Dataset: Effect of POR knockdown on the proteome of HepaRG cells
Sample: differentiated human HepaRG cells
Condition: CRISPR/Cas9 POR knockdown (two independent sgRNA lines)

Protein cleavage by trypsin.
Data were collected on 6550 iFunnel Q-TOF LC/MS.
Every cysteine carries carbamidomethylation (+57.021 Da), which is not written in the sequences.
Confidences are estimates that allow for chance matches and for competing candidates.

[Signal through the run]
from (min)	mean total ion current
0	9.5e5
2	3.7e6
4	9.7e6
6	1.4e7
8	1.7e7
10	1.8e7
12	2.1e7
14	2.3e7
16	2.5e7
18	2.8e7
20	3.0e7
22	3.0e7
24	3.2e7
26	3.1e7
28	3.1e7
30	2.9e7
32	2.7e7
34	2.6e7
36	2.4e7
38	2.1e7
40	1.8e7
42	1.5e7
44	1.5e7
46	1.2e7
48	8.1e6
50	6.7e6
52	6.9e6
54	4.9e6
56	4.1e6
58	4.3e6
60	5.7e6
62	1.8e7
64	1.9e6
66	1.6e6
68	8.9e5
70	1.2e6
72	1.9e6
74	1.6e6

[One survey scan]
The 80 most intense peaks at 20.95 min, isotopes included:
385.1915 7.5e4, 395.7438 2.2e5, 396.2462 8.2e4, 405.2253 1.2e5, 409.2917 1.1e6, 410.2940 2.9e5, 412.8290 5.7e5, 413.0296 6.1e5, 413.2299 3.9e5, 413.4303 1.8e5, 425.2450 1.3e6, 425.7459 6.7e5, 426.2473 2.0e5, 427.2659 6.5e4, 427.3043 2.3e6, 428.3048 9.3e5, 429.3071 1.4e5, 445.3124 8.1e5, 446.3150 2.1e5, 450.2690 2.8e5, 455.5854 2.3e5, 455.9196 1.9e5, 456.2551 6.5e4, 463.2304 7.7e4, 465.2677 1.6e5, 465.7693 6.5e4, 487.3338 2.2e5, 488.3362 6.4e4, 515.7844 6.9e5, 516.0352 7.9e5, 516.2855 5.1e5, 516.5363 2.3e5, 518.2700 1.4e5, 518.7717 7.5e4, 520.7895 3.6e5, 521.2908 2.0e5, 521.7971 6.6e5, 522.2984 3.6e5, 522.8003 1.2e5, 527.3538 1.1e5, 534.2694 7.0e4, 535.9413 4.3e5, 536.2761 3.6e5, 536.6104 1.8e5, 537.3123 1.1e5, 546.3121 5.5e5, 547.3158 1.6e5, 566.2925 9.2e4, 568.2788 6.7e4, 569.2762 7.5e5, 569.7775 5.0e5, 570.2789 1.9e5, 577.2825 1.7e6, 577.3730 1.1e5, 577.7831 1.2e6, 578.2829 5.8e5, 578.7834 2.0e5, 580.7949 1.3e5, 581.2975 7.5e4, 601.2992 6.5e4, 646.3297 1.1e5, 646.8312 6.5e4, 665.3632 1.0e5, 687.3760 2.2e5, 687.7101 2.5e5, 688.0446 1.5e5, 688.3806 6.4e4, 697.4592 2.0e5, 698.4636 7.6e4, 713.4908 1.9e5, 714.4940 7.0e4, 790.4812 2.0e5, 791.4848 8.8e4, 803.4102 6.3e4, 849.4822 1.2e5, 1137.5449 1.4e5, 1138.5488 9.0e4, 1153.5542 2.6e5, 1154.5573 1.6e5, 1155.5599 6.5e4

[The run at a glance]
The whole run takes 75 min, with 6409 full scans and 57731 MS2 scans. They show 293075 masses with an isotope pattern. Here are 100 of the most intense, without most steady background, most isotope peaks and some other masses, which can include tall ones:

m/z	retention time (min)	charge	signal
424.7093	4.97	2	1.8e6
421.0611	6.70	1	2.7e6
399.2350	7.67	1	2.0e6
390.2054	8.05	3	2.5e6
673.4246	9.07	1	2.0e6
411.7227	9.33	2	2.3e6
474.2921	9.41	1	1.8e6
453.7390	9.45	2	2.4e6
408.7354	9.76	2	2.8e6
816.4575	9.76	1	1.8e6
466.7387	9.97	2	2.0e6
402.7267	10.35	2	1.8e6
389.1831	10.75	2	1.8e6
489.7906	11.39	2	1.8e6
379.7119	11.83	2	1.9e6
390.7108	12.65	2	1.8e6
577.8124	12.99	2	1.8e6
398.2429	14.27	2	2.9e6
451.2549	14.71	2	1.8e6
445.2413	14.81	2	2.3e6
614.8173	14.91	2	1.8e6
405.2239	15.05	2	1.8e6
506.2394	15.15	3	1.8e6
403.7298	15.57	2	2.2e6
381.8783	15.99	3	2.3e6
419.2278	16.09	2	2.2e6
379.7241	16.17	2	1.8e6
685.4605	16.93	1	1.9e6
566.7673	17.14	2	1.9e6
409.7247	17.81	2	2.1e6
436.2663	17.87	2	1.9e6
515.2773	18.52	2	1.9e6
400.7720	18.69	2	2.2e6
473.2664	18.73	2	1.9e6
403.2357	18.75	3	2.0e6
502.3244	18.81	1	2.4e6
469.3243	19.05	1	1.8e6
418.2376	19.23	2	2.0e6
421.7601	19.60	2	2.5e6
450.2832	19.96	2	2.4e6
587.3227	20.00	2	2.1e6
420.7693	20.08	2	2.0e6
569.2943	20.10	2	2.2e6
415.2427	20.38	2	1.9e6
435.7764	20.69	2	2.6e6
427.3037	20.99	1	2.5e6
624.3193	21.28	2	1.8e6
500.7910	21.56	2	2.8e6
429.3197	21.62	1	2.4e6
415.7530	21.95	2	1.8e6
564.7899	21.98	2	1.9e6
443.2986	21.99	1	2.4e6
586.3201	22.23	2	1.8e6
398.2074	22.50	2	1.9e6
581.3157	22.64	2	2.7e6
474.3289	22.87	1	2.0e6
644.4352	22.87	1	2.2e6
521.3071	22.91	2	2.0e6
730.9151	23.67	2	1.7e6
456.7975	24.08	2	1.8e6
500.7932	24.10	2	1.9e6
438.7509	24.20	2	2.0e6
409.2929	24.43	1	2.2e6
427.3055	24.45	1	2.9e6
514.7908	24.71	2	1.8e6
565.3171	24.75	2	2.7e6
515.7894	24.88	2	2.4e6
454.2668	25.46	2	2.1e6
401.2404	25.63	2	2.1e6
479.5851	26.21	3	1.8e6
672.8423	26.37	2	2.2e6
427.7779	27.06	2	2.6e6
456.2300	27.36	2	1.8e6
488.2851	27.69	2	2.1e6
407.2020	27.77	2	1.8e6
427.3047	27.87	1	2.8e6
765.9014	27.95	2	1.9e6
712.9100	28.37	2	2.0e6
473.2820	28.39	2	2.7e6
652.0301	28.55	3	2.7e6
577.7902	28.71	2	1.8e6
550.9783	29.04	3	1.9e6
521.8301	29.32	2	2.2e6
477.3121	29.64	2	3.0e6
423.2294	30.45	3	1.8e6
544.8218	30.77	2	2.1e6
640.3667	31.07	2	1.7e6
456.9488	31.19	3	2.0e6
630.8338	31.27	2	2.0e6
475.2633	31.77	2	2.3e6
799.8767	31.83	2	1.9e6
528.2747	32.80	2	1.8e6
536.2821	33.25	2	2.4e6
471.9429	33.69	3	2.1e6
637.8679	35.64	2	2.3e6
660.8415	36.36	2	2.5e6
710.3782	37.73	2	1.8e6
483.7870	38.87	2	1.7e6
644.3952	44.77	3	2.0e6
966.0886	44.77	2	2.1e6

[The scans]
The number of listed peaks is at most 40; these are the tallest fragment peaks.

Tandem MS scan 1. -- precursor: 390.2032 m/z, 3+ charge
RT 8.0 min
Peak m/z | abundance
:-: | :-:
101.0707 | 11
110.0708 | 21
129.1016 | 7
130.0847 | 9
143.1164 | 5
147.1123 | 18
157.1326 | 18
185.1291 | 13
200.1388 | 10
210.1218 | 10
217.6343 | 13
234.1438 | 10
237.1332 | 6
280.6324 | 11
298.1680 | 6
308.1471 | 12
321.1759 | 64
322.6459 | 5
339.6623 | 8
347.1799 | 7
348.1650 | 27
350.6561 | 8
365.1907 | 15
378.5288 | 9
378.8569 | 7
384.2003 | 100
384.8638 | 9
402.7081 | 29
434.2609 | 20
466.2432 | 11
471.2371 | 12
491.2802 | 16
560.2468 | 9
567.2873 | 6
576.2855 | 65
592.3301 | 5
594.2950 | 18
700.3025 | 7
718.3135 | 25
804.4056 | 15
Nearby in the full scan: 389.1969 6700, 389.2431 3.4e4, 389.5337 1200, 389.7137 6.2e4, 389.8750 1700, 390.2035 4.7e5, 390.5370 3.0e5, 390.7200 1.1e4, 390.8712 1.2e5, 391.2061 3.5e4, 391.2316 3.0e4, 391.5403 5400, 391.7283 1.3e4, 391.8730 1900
Proposed sequence: QVHPDTGISSK, confident, 99%
From: Histone H2B type 1-D (H2BC5, P58876) (or a close relative)
Fragment annotation:
| m/z | ion |
|---|---|
| 384.20 | p-H2O+++ |
| 321.18 | y3 |
| 402.71 | y8++ |
| 348.17 | b3-NH3 |
| 718.31 | b7-NH3 |
| 110.07 | imm(H) |
| 434.26 | y4 |
| 147.11 | y1 |
| 491.28 | y5 |
| 804.41 | y8 |
| 365.19 | b3 |
| 217.63 | y4++ |
| 471.24 | y9++ |
| 101.07 | a1 |
| 234.14 | y2 |
| 200.14 | a2 |
| 210.12 | b2-H2O |
| 560.25 | b5-NH3 |
| 130.08 | y1-NH3 |
| 339.66 | b6++ |
| 129.10 | y1-H2O |
| 347.18 | b3-H2O |
| 237.13 | int VH |
| 592.33 | y6 |

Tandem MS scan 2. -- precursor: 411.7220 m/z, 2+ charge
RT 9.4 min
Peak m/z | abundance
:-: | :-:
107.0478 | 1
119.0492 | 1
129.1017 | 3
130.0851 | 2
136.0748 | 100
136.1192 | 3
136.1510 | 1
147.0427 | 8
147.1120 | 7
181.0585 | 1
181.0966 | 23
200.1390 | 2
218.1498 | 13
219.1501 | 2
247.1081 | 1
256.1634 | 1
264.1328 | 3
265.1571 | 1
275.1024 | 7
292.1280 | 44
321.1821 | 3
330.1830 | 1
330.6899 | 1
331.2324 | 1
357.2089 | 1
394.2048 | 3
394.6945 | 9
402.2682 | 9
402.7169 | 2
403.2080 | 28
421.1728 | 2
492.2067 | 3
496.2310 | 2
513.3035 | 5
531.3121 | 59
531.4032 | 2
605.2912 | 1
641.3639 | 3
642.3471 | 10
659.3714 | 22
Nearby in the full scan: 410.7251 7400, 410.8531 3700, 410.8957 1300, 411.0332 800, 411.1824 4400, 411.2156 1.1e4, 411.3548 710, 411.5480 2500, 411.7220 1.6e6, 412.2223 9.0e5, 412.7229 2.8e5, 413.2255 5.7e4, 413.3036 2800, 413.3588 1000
Proposed sequence: YQEALAK, confident, 99%
From: Superoxide dismutase [Mn], mitochondrial (SOD2, P04179)
Fragment annotation:
| m/z | ion |
|---|---|
| 136.07 | imm(Y) |
| 531.31 | y5 |
| 292.13 | b2 |
| 403.21 | p-NH3++ |
| 659.37 | y6 |
| 218.15 | y2 |
| 642.35 | y6-NH3 |
| 402.27 | y4 |
| 147.11 | y1 |
| 275.10 | b2-NH3 |
| 513.30 | y5-H2O |
| 129.10 | y1-H2O |
| 321.18 | y6-H2O++ |
| 264.13 | a2 |
| 641.36 | y6-H2O |
| 492.21 | b4 |
| 130.09 | y1-NH3 |
| 200.14 | y2-H2O |
| 402.72 | p-H2O++ |
| 421.17 | b3 |
| 605.29 | b5 |
| 256.16 | int ALA |
| 331.23 | y3 |

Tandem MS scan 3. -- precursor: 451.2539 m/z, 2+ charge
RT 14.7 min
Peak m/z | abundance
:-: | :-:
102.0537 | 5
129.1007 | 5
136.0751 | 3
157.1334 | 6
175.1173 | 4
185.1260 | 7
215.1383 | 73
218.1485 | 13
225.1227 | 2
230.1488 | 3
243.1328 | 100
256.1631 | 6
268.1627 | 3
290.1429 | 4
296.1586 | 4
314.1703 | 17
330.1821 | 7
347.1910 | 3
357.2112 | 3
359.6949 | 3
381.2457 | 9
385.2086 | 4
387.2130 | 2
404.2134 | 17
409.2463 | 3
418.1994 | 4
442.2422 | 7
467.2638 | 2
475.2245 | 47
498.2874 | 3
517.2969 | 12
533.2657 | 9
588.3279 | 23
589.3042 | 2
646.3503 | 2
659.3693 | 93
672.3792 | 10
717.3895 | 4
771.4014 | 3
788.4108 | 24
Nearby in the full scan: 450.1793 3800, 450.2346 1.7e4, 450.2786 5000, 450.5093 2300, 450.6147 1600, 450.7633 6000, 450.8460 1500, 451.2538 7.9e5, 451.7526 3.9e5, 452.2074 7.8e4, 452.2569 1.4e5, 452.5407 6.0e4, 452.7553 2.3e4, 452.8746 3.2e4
Proposed sequence: LEAALGEAK, confident, 99%
From: Prelamin-A/C (LMNA, P02545)
Fragment annotation:
| m/z | ion |
|---|---|
| 243.13 | b2 |
| 659.37 | y7 |
| 215.14 | a2 |
| 788.41 | y8 |
| 588.33 | y6 |
| 314.17 | b3 |
| 404.21 | y4 |
| 218.15 | y2 |
| 517.30 | y5 |
| 185.13 | int AL |
| 442.24 | p-H2O++ |
| 256.16 | int AAL |
| 157.13 | int AL-CO |
| 102.05 | imm(E) |
| 129.10 | y1-H2O |
| 296.16 | b3-H2O |
| 385.21 | b4 |
| 357.21 | a4 |
| 498.29 | b5 |
| 347.19 | y3 |
| 225.12 | b2-H2O |

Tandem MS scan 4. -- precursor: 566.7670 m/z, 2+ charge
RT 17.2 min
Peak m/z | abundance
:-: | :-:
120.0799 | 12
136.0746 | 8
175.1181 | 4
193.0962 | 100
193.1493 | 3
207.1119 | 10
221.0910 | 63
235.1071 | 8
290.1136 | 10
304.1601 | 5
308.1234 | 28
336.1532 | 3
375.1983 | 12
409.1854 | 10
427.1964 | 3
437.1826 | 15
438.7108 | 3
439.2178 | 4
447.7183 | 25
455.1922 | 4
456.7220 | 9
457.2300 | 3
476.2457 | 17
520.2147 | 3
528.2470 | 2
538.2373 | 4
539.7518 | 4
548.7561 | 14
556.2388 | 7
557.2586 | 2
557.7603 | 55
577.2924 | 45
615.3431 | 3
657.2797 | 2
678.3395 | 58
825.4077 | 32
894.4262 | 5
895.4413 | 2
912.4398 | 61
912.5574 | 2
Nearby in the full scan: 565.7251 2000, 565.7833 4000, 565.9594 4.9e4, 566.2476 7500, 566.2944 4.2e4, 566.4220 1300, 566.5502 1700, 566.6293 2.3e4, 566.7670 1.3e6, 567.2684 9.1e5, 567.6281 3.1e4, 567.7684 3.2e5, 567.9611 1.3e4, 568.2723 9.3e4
Proposed sequence: GYSFTTTAER, confident, 99%
From: Actin, cytoplasmic 2 (ACTG1, P63261) (or a close relative)
Fragment annotation:
| m/z | ion |
|---|---|
| 193.10 | a2 |
| 221.09 | b2 |
| 912.44 | y8 |
| 678.34 | y6 |
| 557.76 | p-H2O++ |
| 577.29 | y5 |
| 825.41 | y7 |
| 308.12 | b3 |
| 447.72 | y8-H2O++ |
| 476.25 | y4 |
| 437.18 | b4-H2O |
| 375.20 | y3 |
| 120.08 | imm(F) |
| 207.11 | int SF-CO |
| 290.11 | b3-H2O |
| 456.72 | y8++ |
| 235.11 | int SF |
| 136.07 | imm(Y) |
| 556.24 | b5 |
| 304.16 | y2 |
| 894.43 | y8-H2O |
| 175.12 | y1 |
| 455.19 | b4 |
| 336.15 | int SFT |
| 427.20 | a4 |
| 528.25 | a5 |
| 657.28 | b6 |

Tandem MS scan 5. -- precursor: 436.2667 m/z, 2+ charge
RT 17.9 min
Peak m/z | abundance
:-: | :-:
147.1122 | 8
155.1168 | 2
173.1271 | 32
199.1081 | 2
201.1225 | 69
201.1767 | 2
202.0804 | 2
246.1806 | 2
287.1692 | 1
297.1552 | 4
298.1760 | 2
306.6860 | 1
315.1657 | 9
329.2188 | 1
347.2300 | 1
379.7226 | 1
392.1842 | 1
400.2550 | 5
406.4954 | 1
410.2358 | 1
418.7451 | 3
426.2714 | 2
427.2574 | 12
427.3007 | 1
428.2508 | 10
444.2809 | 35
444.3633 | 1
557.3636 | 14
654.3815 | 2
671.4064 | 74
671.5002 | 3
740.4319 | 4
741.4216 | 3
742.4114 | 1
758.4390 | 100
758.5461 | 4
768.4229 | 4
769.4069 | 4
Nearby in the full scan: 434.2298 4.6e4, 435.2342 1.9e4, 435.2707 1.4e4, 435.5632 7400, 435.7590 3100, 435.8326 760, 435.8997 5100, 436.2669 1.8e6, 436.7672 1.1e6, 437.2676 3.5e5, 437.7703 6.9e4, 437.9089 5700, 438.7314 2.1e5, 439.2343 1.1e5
Proposed sequence: ISNLPTVK, confident, 99%
From: Glutathione S-transferase A1 (GSTA1, P08263) (or a close relative)
Fragment annotation:
| m/z | ion |
|---|---|
| 758.44 | y7 |
| 671.41 | y6 |
| 201.12 | b2 |
| 444.28 | y4 |
| 173.13 | a2 |
| 557.36 | y5 |
| 427.26 | p-H2O++ |
| 428.25 | b4 |
| 315.17 | b3 |
| 147.11 | y1 |
| 400.26 | a4 |
| 297.16 | b3-H2O |
| 740.43 | y7-H2O |
| 654.38 | y6-NH3 |
| 298.18 | int PTV |
| 202.08 | int SN |
| 199.11 | int PT |
| 426.27 | y4-H2O |
| 246.18 | y2 |
| 379.72 | y7++ |
| 347.23 | y3 |
| 410.24 | b4-H2O |
| 287.17 | a3 |
| 329.22 | y3-H2O |

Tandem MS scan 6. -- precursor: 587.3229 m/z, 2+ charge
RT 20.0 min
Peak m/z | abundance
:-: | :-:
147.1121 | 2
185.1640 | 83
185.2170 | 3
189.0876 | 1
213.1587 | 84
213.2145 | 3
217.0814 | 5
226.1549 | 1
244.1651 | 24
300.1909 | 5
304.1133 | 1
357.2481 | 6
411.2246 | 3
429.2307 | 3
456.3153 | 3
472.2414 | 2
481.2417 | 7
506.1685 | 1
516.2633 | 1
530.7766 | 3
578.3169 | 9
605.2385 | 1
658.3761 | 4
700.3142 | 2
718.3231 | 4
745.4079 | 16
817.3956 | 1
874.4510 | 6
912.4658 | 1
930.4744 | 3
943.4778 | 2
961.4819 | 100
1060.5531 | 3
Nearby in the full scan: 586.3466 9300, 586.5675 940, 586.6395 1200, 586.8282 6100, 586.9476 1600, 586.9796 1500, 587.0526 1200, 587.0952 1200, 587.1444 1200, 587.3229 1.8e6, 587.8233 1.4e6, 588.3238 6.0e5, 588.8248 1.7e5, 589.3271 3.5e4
Proposed sequence: LVSESSDVLPK, confident, 99%
From: Keratin, type II cytoskeletal 8 (KRT8, P05787) (or a close relative)
Fragment annotation:
| m/z | ion |
|---|---|
| 961.48 | y9 |
| 213.16 | b2 |
| 185.16 | a2 |
| 244.17 | y2 |
| 745.41 | y7 |
| 578.32 | p-H2O++ |
| 481.24 | y9++ |
| 874.45 | y8 |
| 357.25 | y3 |
| 300.19 | b3 |
| 217.08 | int SE |
| 658.38 | y6 |
| 718.32 | b7 |
| 1060.55 | y10 |
| 456.32 | y4 |
| 411.22 | b4-H2O |
| 429.23 | b4 |
| 930.47 | b9 |
| 530.78 | y10++ |
| 147.11 | y1 |
| 700.31 | b7-H2O |
| 943.48 | y9-H2O |
| 472.24 | y9-H2O++ |
| 226.15 | y2-H2O |
| 189.09 | int SE-CO |
| 912.47 | b9-H2O |
| 304.11 | int SES |
| 516.26 | b5 |
| 817.40 | b8 |

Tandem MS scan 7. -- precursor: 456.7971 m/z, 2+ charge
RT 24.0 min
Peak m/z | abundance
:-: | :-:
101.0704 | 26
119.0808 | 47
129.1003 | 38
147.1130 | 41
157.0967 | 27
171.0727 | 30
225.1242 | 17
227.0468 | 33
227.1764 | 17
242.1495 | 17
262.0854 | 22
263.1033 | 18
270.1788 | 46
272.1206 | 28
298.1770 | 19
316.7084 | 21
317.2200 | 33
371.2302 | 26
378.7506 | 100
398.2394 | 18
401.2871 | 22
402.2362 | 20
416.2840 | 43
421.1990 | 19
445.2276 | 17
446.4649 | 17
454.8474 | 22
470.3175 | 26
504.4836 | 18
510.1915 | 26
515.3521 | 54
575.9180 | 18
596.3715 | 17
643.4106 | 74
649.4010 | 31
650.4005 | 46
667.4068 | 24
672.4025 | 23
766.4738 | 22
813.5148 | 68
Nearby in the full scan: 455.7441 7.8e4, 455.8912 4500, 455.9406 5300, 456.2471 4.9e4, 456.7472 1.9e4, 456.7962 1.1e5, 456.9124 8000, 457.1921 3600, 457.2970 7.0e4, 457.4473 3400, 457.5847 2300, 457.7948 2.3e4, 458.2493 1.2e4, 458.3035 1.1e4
Proposed sequence: VGLQVVAVK, confident, 99%
From: 60 kDa heat shock protein, mitochondrial (HSPD1, P10809)
Fragment annotation:
| m/z | ion |
|---|---|
| 378.75 | y7++ |
| 643.41 | y6 |
| 813.51 | y8 |
| 515.35 | y5 |
| 270.18 | b3 |
| 416.28 | y4 |
| 147.11 | y1 |
| 129.10 | a2 |
| 317.22 | y3 |
| 649.40 | b7-H2O |
| 157.10 | b2 |
| 101.07 | imm(Q) |
| 667.41 | b7 |
| 766.47 | b8 |
| 398.24 | b4 |
| 242.15 | int LQ |
| 596.37 | b6 |

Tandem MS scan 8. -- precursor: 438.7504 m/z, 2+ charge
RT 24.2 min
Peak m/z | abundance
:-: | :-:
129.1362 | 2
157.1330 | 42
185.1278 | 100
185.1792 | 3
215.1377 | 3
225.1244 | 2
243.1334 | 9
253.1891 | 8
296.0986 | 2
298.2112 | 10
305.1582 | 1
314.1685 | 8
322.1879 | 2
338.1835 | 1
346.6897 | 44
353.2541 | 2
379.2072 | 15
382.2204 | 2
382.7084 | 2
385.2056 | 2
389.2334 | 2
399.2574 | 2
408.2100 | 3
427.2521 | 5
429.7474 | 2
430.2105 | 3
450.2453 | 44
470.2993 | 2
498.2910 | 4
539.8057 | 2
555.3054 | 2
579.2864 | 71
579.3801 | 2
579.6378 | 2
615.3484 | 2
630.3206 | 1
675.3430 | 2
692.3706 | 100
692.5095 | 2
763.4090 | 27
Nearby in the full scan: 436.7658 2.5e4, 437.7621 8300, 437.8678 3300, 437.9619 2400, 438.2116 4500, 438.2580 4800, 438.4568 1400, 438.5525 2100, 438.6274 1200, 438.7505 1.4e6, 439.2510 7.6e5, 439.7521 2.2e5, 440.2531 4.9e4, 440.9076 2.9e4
Proposed sequence: LAIEAGFR, confident, 99%
From: Aldo-keto reductase family 1 member C1 (AKR1C1, Q04828) (or a close relative)
Fragment annotation:
| m/z | ion |
|---|---|
| 185.13 | b2 |
| 692.37 | y6 |
| 579.29 | y5 |
| 450.25 | y4 |
| 346.69 | y6++ |
| 157.13 | a2 |
| 763.41 | y7 |
| 379.21 | y3 |
| 298.21 | b3 |
| 243.13 | int IE |
| 314.17 | int AIE |
| 427.25 | b4 |
| 498.29 | b5 |
| 215.14 | int IE-CO |
| 385.21 | int AIEA |
| 470.30 | a5 |
| 225.12 | int IE-H2O |
| 322.19 | y2 |
| 675.34 | y6-NH3 |
| 555.31 | b6 |
| 399.26 | a4 |
| 429.75 | p-H2O++ |
| 305.16 | y2-NH3 |

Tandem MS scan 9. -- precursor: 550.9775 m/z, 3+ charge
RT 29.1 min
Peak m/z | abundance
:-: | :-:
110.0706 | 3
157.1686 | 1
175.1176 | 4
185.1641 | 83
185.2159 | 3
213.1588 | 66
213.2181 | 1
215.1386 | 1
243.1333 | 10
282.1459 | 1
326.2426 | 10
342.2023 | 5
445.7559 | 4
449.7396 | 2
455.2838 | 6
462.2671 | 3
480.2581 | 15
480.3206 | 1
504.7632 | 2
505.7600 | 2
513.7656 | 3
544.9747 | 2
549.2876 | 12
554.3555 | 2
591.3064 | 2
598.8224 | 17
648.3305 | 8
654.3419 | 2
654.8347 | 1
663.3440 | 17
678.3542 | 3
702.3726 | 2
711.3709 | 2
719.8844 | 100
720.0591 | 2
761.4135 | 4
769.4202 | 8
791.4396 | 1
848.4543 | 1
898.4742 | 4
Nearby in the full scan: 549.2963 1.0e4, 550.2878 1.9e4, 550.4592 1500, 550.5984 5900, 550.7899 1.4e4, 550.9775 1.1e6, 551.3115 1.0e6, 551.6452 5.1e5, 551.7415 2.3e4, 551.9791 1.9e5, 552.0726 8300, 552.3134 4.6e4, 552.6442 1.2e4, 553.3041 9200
Proposed sequence: LVLEVAQHLGESTVR, confident, 99%
From: ATP synthase F(1) complex subunit beta, mitochondrial (ATP5F1B, P06576)
Fragment annotation:
| m/z | ion |
|---|---|
| 719.88 | y13++ |
| 185.16 | a2 |
| 213.16 | b2 |
| 663.34 | y12++ |
| 598.82 | y11++ |
| 480.26 | y13+++ |
| 549.29 | y10++ |
| 243.13 | int LE |
| 326.24 | b3 |
| 769.42 | y14++ |
| 648.33 | y6 |
| 455.28 | b4 |
| 342.20 | int VLE |
| 761.41 | y7 |
| 898.47 | y8 |
| 175.12 | y1 |
| 445.76 | b8++ |
| 110.07 | imm(H) |
| 462.27 | y4 |
| 513.77 | y9++ |
| 711.37 | y13-NH3++ |
| 654.34 | y12-H2O++ |
| 449.74 | y8++ |
| 544.97 | p-H2O+++ |
| 591.31 | y5 |
| 554.36 | b5 |
| 504.76 | y9-H2O++ |
| 654.83 | y12-NH3++ |
| 215.14 | int LE-CO |

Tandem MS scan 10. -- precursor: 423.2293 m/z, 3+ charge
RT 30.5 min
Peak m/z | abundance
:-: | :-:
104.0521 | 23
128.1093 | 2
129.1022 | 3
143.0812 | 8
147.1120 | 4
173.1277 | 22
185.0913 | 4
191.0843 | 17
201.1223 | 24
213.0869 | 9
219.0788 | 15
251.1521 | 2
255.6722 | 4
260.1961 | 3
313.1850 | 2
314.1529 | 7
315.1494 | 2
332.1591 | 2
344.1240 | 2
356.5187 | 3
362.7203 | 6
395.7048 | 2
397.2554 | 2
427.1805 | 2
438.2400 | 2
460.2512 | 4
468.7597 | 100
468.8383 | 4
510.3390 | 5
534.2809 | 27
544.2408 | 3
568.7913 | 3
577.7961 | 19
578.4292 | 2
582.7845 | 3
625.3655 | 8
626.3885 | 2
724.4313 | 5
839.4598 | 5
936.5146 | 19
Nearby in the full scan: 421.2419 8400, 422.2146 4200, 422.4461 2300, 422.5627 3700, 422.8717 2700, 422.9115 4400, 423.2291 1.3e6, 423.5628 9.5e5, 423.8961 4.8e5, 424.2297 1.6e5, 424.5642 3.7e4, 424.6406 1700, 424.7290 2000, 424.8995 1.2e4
Proposed sequence: ISMPDVDLHLK, confident, 99%
From: Neuroblast differentiation-associated protein AHNAK (AHNAK, Q09666)
Fragment annotation:
| m/z | ion |
|---|---|
| 468.76 | y8++ |
| 534.28 | y9++ |
| 201.12 | b2 |
| 104.05 | imm(M) |
| 173.13 | a2 |
| 577.80 | y10++ |
| 936.51 | y8 |
| 191.08 | int SM-CO |
| 219.08 | int SM |
| 213.09 | int PD |
| 625.37 | y5 |
| 314.15 | b3-H2O |
| 362.72 | y6++ |
| 510.34 | y4 |
| 724.43 | y6 |
| 839.46 | y7 |
| 185.09 | int PD-CO |
| 147.11 | y1 |
| 460.25 | y8-NH3++ |
| 255.67 | y4++ |
| 544.24 | b5 |
| 568.79 | y10-H2O++ |
| 260.20 | y2 |
| 129.10 | y1-H2O |
| 344.12 | int MPD |
| 397.26 | y3 |
| 313.19 | y5++ |
| 427.18 | int PDVD |
| 332.16 | b3 |

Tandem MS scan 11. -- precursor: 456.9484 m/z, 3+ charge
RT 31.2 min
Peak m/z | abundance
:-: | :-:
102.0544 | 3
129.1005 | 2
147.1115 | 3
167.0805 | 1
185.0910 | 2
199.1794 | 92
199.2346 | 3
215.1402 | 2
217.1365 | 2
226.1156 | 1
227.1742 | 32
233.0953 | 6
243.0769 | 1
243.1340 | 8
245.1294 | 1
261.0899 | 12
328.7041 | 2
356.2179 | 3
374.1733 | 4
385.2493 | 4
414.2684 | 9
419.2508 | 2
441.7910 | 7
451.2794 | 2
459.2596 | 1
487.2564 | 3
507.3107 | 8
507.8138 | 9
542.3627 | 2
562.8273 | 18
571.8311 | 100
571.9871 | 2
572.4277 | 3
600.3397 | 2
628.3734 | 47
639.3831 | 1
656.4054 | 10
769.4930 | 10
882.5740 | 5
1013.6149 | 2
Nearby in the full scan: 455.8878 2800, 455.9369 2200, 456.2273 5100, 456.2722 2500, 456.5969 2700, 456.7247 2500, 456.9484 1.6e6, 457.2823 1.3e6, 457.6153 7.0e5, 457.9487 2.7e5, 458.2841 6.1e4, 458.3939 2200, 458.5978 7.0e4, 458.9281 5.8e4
Proposed sequence: LLEMILNKPGLK, confident, 99%
From: Aldo-keto reductase family 1 member C2 (AKR1C2, P52895)
Fragment annotation:
| m/z | ion |
|---|---|
| 571.83 | y10++ |
| 199.18 | a2 |
| 628.37 | y11++ |
| 227.17 | b2 |
| 562.83 | y10-H2O++ |
| 261.09 | int EM |
| 656.41 | y6 |
| 769.49 | y7 |
| 414.27 | y4 |
| 507.81 | y9++ M+1 |
| 243.13 | int LE |
| 507.31 | y9++ |
| 441.79 | y8++ |
| 233.10 | int EM-CO |
| 882.57 | y8 |
| 374.17 | int LEM |
| 385.25 | y7++ |
| 147.11 | y1 |
| 356.22 | b3 |
| 102.05 | imm(E) |
| 487.26 | b4 |
| 217.14 | int MI-CO |
| 129.10 | y1-H2O |
| 1013.61 | y9 |
| 600.34 | b5 |
| 215.14 | int LE-CO |
| 542.36 | y5 |
| 419.25 | y11+++ |
| 328.70 | y6++ |
| 639.38 | y6-NH3 |
| 245.13 | int MI |
| 459.26 | a4 |
| 243.08 | int EM-H2O |

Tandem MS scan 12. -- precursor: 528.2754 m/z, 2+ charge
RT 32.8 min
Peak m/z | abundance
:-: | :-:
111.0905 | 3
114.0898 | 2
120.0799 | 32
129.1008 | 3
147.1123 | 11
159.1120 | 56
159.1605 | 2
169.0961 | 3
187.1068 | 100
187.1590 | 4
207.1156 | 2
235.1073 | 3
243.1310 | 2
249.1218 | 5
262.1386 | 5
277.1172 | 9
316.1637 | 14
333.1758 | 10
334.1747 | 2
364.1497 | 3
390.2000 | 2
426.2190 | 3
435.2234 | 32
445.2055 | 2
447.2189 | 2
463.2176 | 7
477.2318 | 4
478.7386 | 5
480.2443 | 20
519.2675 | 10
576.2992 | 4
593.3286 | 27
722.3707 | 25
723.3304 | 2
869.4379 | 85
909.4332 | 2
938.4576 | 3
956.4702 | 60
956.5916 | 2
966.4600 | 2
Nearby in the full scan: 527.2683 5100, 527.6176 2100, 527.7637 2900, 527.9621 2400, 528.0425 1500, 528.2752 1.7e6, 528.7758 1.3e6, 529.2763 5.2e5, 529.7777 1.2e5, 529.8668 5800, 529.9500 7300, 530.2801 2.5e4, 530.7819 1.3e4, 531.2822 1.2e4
Proposed sequence: VSFELFADK, confident, 99%
From: Peptidyl-prolyl cis-trans isomerase A (PPIA, P62937)
Fragment annotation:
| m/z | ion |
|---|---|
| 187.11 | b2 |
| 869.44 | y7 |
| 956.47 | y8 |
| 159.11 | a2 |
| 435.22 | y7++ |
| 120.08 | imm(F) |
| 593.33 | y5 |
| 722.37 | y6 |
| 480.24 | y4 |
| 316.16 | b3-H2O |
| 147.11 | y1 |
| 519.27 | p-H2O++ |
| 333.18 | y3 |
| 277.12 | int FE |
| 463.22 | b4 |
| 478.74 | y8++ |
| 262.14 | y2 |
| 249.12 | int FE-CO |
| 477.23 | int SFEL |
| 576.30 | b5 |
| 364.15 | int SFE |
| 938.46 | y8-H2O |
| 129.10 | y1-H2O |
| 235.11 | int SF |
| 426.22 | y7-H2O++ |
| 169.10 | b2-H2O |
| 909.43 | b8 |
| 390.20 | int FEL |
| 334.17 | b3 |
| 243.13 | int EL |
| 445.21 | b4-H2O |

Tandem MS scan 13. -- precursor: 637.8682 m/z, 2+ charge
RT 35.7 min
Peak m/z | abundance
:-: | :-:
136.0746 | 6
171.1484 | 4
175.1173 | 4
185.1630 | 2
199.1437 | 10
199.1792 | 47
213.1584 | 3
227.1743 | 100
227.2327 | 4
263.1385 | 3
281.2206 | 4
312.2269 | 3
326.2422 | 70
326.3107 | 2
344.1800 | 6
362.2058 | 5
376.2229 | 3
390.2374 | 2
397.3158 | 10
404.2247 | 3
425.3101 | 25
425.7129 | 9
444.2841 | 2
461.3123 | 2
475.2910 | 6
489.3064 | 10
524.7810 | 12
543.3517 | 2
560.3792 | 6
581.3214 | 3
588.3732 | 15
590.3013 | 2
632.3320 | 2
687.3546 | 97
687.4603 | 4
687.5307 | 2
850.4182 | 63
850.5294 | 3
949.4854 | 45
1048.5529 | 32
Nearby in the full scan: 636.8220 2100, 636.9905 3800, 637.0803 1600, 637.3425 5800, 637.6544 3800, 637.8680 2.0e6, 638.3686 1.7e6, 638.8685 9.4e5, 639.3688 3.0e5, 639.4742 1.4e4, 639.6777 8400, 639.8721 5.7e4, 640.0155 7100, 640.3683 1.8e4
Proposed sequence: LLVVYPWTQR, confident, 99%
From: Hemoglobin fetal subunit beta (P02081, Bos taurus) (or a close relative), a common contaminant
Fragment annotation:
| m/z | ion |
|---|---|
| 227.17 | b2 |
| 687.35 | y5 |
| 326.24 | b3 |
| 850.42 | y6 |
| 199.18 | a2 |
| 949.49 | y7 |
| 1048.55 | y8 |
| 425.31 | b4 |
| 588.37 | b5 |
| 524.78 | y8++ |
| 199.14 | int VV |
| 397.32 | a4 |
| 425.71 | y6++ |
| 344.18 | y5++ |
| 475.29 | int LVVY |
| 560.38 | a5 |
| 136.07 | imm(Y) |
| 362.21 | int VVY |
| 171.15 | int VV-CO |
| 175.12 | y1 |
| 213.16 | int LV |
| 581.32 | y9++ |
| 312.23 | int LVV |
| 263.14 | int VY |
| 404.22 | y3 |
| 590.30 | y4 |
| 185.16 | int LV-CO |

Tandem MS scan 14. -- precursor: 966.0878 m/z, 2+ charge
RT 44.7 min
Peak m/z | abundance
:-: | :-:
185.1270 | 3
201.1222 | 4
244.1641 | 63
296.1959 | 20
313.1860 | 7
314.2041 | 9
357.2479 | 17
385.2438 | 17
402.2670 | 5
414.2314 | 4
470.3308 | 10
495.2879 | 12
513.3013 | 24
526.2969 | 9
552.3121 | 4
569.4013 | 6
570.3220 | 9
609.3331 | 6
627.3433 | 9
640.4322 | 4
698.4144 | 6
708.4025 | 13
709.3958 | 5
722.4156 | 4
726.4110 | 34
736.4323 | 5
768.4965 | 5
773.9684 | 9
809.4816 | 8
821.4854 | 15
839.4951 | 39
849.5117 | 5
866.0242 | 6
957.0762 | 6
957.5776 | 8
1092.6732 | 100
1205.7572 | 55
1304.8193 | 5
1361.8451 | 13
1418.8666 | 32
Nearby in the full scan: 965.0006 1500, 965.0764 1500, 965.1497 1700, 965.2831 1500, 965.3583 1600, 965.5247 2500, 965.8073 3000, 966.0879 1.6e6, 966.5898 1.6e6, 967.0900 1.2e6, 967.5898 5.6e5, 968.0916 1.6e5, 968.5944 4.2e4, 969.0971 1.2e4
Proposed sequence: VTIAQGGVLPNIQAVLLPK, confident, 99%
From: Histone H2A type 1-D (H2AC7, P20671) (or a close relative)
Fragment annotation:
| m/z | ion |
|---|---|
| 1092.67 | y10 |
| 244.16 | y2 |
| 1205.76 | y11 |
| 839.50 | b9 |
| 726.41 | b8 |
| 1418.87 | y14 |
| 513.30 | b5 |
| 296.20 | b3-H2O |
| 357.25 | y3 |
| 385.24 | b4 |
| 821.49 | b9-H2O |
| 708.40 | b8-H2O |
| 1361.85 | y13 |
| 495.29 | b5-H2O |
| 470.33 | y4 |
| 773.97 | y15++ |
| 314.20 | b3 |
| 627.34 | b7 |
| 570.32 | b6 |
| 809.48 | y16++ |
| 957.58 | p-NH3++ |
| 313.19 | int IAQ |
| 866.02 | y17++ |
| 569.40 | y5 |
| 609.33 | b7-H2O |
| 698.41 | a8 |
| 957.08 | p-H2O++ |
| 768.50 | y7 |
| 1304.82 | y12 |
| 640.43 | y6 |
| 552.31 | b6-H2O |
| 201.12 | b2 |
| 414.23 | int TIAQ |
| 185.13 | int IA |

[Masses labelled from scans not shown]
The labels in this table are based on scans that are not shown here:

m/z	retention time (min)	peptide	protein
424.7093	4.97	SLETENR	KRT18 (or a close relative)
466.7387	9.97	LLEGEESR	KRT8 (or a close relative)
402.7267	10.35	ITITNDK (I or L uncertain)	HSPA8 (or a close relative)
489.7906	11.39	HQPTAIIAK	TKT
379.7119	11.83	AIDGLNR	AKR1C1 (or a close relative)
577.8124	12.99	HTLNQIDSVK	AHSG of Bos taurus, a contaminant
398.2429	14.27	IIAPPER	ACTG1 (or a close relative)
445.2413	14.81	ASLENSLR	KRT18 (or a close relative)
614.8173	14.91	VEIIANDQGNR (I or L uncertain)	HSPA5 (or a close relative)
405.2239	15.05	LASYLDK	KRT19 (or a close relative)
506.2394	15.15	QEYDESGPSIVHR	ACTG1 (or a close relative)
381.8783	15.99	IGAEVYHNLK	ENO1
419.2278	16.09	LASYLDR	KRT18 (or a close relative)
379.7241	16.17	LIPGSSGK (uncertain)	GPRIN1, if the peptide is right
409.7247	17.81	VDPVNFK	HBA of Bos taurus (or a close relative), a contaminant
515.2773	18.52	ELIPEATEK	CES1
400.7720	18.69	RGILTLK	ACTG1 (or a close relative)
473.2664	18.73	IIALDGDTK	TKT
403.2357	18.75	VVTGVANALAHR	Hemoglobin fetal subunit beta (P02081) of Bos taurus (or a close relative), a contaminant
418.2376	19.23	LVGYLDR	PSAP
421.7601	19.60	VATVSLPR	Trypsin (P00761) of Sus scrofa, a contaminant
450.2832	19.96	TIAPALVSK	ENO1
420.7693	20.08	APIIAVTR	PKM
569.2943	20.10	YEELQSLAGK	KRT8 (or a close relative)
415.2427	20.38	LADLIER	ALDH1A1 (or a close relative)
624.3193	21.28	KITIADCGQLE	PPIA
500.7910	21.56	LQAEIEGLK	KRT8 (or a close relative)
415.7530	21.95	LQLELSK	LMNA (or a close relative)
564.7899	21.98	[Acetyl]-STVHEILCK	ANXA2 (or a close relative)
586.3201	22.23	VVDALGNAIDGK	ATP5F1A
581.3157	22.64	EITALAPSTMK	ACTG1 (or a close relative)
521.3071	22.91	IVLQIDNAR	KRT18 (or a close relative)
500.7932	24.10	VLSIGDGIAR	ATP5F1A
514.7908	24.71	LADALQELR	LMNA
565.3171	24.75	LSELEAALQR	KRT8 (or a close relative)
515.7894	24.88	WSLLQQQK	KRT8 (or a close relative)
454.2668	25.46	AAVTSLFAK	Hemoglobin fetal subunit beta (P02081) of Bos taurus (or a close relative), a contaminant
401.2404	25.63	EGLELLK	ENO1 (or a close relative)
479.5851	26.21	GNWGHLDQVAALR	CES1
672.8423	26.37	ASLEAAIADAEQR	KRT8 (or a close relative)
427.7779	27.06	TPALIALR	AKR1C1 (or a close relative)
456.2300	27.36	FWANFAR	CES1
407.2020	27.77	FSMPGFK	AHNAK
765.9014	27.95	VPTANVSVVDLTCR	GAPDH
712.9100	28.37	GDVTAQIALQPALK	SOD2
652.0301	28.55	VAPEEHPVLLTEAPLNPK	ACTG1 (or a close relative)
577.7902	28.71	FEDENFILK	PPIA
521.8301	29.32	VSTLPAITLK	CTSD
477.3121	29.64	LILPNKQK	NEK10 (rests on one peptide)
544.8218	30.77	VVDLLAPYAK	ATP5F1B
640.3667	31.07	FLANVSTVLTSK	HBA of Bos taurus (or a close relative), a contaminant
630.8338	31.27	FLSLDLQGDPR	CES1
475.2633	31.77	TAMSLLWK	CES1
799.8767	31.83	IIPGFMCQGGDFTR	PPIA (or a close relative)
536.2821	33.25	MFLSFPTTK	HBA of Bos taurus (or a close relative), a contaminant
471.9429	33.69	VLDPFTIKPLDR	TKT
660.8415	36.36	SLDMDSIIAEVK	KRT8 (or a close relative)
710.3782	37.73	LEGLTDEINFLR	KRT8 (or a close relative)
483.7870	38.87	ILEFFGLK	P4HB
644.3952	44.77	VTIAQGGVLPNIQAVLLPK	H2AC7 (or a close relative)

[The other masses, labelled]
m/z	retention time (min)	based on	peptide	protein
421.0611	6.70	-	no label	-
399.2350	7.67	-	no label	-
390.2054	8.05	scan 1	QVHPDTGISSK	H2BC5 (or a close relative)
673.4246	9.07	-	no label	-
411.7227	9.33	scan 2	YQEALAK	SOD2
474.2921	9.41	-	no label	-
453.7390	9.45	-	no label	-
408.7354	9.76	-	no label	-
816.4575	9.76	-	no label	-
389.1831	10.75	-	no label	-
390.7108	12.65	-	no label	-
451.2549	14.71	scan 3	LEAALGEAK	LMNA
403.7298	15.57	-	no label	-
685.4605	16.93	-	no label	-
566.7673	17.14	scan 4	GYSFTTTAER	ACTG1 (or a close relative)
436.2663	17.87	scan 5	ISNLPTVK	GSTA1 (or a close relative)
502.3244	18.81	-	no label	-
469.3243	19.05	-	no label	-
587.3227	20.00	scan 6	LVSESSDVLPK	KRT8 (or a close relative)
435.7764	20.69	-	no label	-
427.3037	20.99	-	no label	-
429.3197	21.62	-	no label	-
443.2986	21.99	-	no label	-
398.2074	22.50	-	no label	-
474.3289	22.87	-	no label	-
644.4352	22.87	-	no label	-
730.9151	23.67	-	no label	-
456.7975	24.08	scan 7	VGLQVVAVK	HSPD1
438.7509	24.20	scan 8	LAIEAGFR	AKR1C1 (or a close relative)
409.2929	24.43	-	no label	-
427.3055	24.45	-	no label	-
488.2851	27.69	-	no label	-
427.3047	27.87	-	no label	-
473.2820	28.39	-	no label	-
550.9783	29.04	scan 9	LVLEVAQHLGESTVR	ATP5F1B
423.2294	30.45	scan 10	ISMPDVDLHLK	AHNAK
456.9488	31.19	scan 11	LLEMILNKPGLK	AKR1C2
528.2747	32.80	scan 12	VSFELFADK	PPIA
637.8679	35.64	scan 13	LLVVYPWTQR	Hemoglobin fetal subunit beta (P02081) of Bos taurus (or a close relative), a contaminant
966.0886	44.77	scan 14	VTIAQGGVLPNIQAVLLPK	H2AC7 (or a close relative)

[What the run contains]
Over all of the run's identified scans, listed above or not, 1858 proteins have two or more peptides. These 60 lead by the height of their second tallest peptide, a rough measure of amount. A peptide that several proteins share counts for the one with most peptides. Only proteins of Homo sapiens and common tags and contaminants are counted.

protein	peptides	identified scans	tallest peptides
Histone H2A type 1-D (H2AC7, P20671) (or a close relative)	13	46	2.8e6 2.8e6 2.1e6
Actin, cytoplasmic 2 (ACTG1, P63261)	55	179	2.9e6 2.7e6 2.7e6
Keratin, type II cytoskeletal 8 (KRT8, P05787)	57	178	2.8e6 2.7e6 2.5e6
Alpha-enolase (ENO1, P06733)	44	154	2.4e6 2.3e6 2.1e6
Elongation factor 1-alpha 1 (EEF1A1, P68104) (or a close relative)	30	106	2.6e6 2.3e6 1.9e6
Keratin, type I cytoskeletal 18 (KRT18, P05783)	41	130	2.3e6 2.2e6 2.0e6
Histone H2B type 1-D (H2BC5, P58876) (or a close relative)	13	57	2.5e6 2.2e6 1.2e6
Hemoglobin subunit alpha (HBA, P01966, Bos taurus), a common contaminant	43	128	2.4e6 2.1e6 1.7e6
Hemoglobin fetal subunit beta (P02081, Bos taurus), a common contaminant	29	79	2.3e6 2.1e6 2.0e6
Liver carboxylesterase 1 (CES1, P23141)	68	265	2.3e6 2.0e6 1.9e6
Aldo-keto reductase family 1 member C1 (AKR1C1, Q04828)	48	138	2.6e6 2.0e6 1.9e6
Superoxide dismutase [Mn], mitochondrial (SOD2, P04179)	29	96	2.3e6 2.0e6 1.7e6
ATP synthase F(1) complex subunit beta, mitochondrial (ATP5F1B, P06576)	45	194	2.1e6 1.9e6 1.7e6
Glyceraldehyde-3-phosphate dehydrogenase (GAPDH, P04406)	43	145	2.0e6 1.9e6 1.7e6
Transketolase (TKT, P29401)	49	139	2.1e6 1.9e6 1.8e6
Neuroblast differentiation-associated protein AHNAK (AHNAK, Q09666)	258	483	1.8e6 1.8e6 1.2e6
Prelamin-A/C (LMNA, P02545)	58	133	1.8e6 1.8e6 1.8e6
ATP synthase F(1) complex subunit alpha, mitochondrial (ATP5F1A, P25705)	41	111	1.9e6 1.8e6 1.7e6
Peptidyl-prolyl cis-trans isomerase A (PPIA, P62937)	23	91	1.9e6 1.8e6 1.8e6
Tubulin beta-4B chain (TUBB4B, P68371)	36	167	1.8e6 1.7e6 1.5e6
Keratin, type I cytoskeletal 19 (KRT19, P08727)	38	106	1.8e6 1.7e6 1.5e6
14-3-3 protein gamma (YWHAG, P61981)	20	44	2.1e6 1.7e6 1.5e6
Cathepsin D (CTSD, P07339)	34	114	2.2e6 1.6e6 1.4e6
Aldehyde dehydrogenase 1A1 (ALDH1A1, P00352)	33	79	1.9e6 1.6e6 7.9e5
Glutathione S-transferase A1 (GSTA1, P08263)	22	42	1.9e6 1.6e6 1.4e6
60 kDa heat shock protein, mitochondrial (HSPD1, P10809)	39	126	1.8e6 1.5e6 1.5e6
Peroxiredoxin-1 (PRDX1, Q06830)	19	53	1.7e6 1.5e6 1.4e6
Alpha-2-HS-glycoprotein (AHSG, P12763, Bos taurus), a common contaminant	16	50	1.8e6 1.5e6 1.4e6
Heat shock cognate 71 kDa protein (HSPA8, P11142)	39	112	1.8e6 1.4e6 1.4e6
L-lactate dehydrogenase A chain (LDHA, P00338)	29	74	1.7e6 1.4e6 8.6e5
Trypsin (P00761, Sus scrofa), a common contaminant	7	29	2.5e6 1.4e6 1.1e6
Pyruvate kinase PKM (PKM, P14618)	54	152	2.0e6 1.3e6 1.2e6
Heat shock protein HSP 90-alpha (HSP90AA1, P07900)	43	123	1.7e6 1.3e6 1.1e6
Tubulin alpha-1B chain (TUBA1B, P68363) (or a close relative)	30	111	1.5e6 1.3e6 1.3e6
Annexin A5 (ANXA5, P08758)	27	81	2.0e6 1.3e6 9.4e5
Prosaposin (PSAP, P07602)	25	66	2.0e6 1.3e6 1.2e6
Aldo-keto reductase family 1 member B10 (AKR1B10, O60218)	24	66	1.3e6 1.3e6 1.2e6
Protein disulfide-isomerase (P4HB, P07237)	39	102	1.7e6 1.2e6 1.0e6
Annexin A2 (ANXA2, P07355)	32	94	1.9e6 1.2e6 1.2e6
Thioredoxin-dependent peroxide reductase, mitochondrial (PRDX3, P30048)	14	62	1.5e6 1.2e6 1.1e6
10 kDa heat shock protein, mitochondrial (HSPE1, P61604)	9	27	1.5e6 1.2e6 1.1e6
Malate dehydrogenase, mitochondrial (MDH2, P40926)	23	85	1.5e6 1.1e6 1.0e6
Argininosuccinate synthase (ASS1, P00966)	26	61	1.4e6 1.1e6 8.9e5
Nucleophosmin (NPM1, P06748)	14	42	1.2e6 1.1e6 1.1e6
Cytochrome c (CYCS, P99999)	8	20	1.2e6 1.1e6 8.9e5
Heterogeneous nuclear ribonucleoprotein U (HNRNPU, Q00839)	26	56	1.2e6 1.0e6 5.3e5
Heterogeneous nuclear ribonucleoproteins A2/B1 (HNRNPA2B1, P22626)	19	55	1.2e6 1.0e6 5.3e5
Aldo-keto reductase family 1 member C2 (AKR1C2, P52895)	5	27	2.0e6 1.0e6 6.9e5
Heterogeneous nuclear ribonucleoprotein K (HNRNPK, P61978)	22	63	1.4e6 9.8e5 7.6e5
Endoplasmic reticulum chaperone BiP (HSPA5, P11021)	44	114	1.8e6 9.7e5 9.4e5
Peroxiredoxin-6 (PRDX6, P30041)	21	54	1.2e6 9.7e5 9.4e5
Heat shock protein HSP 90-beta (HSP90AB1, P08238)	25	62	1.2e6 9.1e5 7.1e5
Fructose-bisphosphate aldolase A (ALDOA, P04075)	26	58	1.5e6 8.9e5 6.9e5
Heterogeneous nuclear ribonucleoprotein A1 (HNRNPA1, P09651)	23	57	1.1e6 8.6e5 7.1e5
Phosphoglycerate kinase 1 (PGK1, P00558)	36	81	8.7e5 8.5e5 7.4e5
Endoplasmin (HSP90B1, P14625)	38	76	1.2e6 8.5e5 7.8e5
Plectin (PLEC, Q15149)	294	568	1.3e6 8.4e5 8.4e5
Prohibitin 1 (PHB1, P35232)	18	41	9.1e5 8.4e5 4.5e5
Profilin-1 (PFN1, P07737)	11	36	1.4e6 8.3e5 7.8e5
Epoxide hydrolase 1 (EPHX1, P07099)	19	41	1.0e6 8.1e5 6.8e5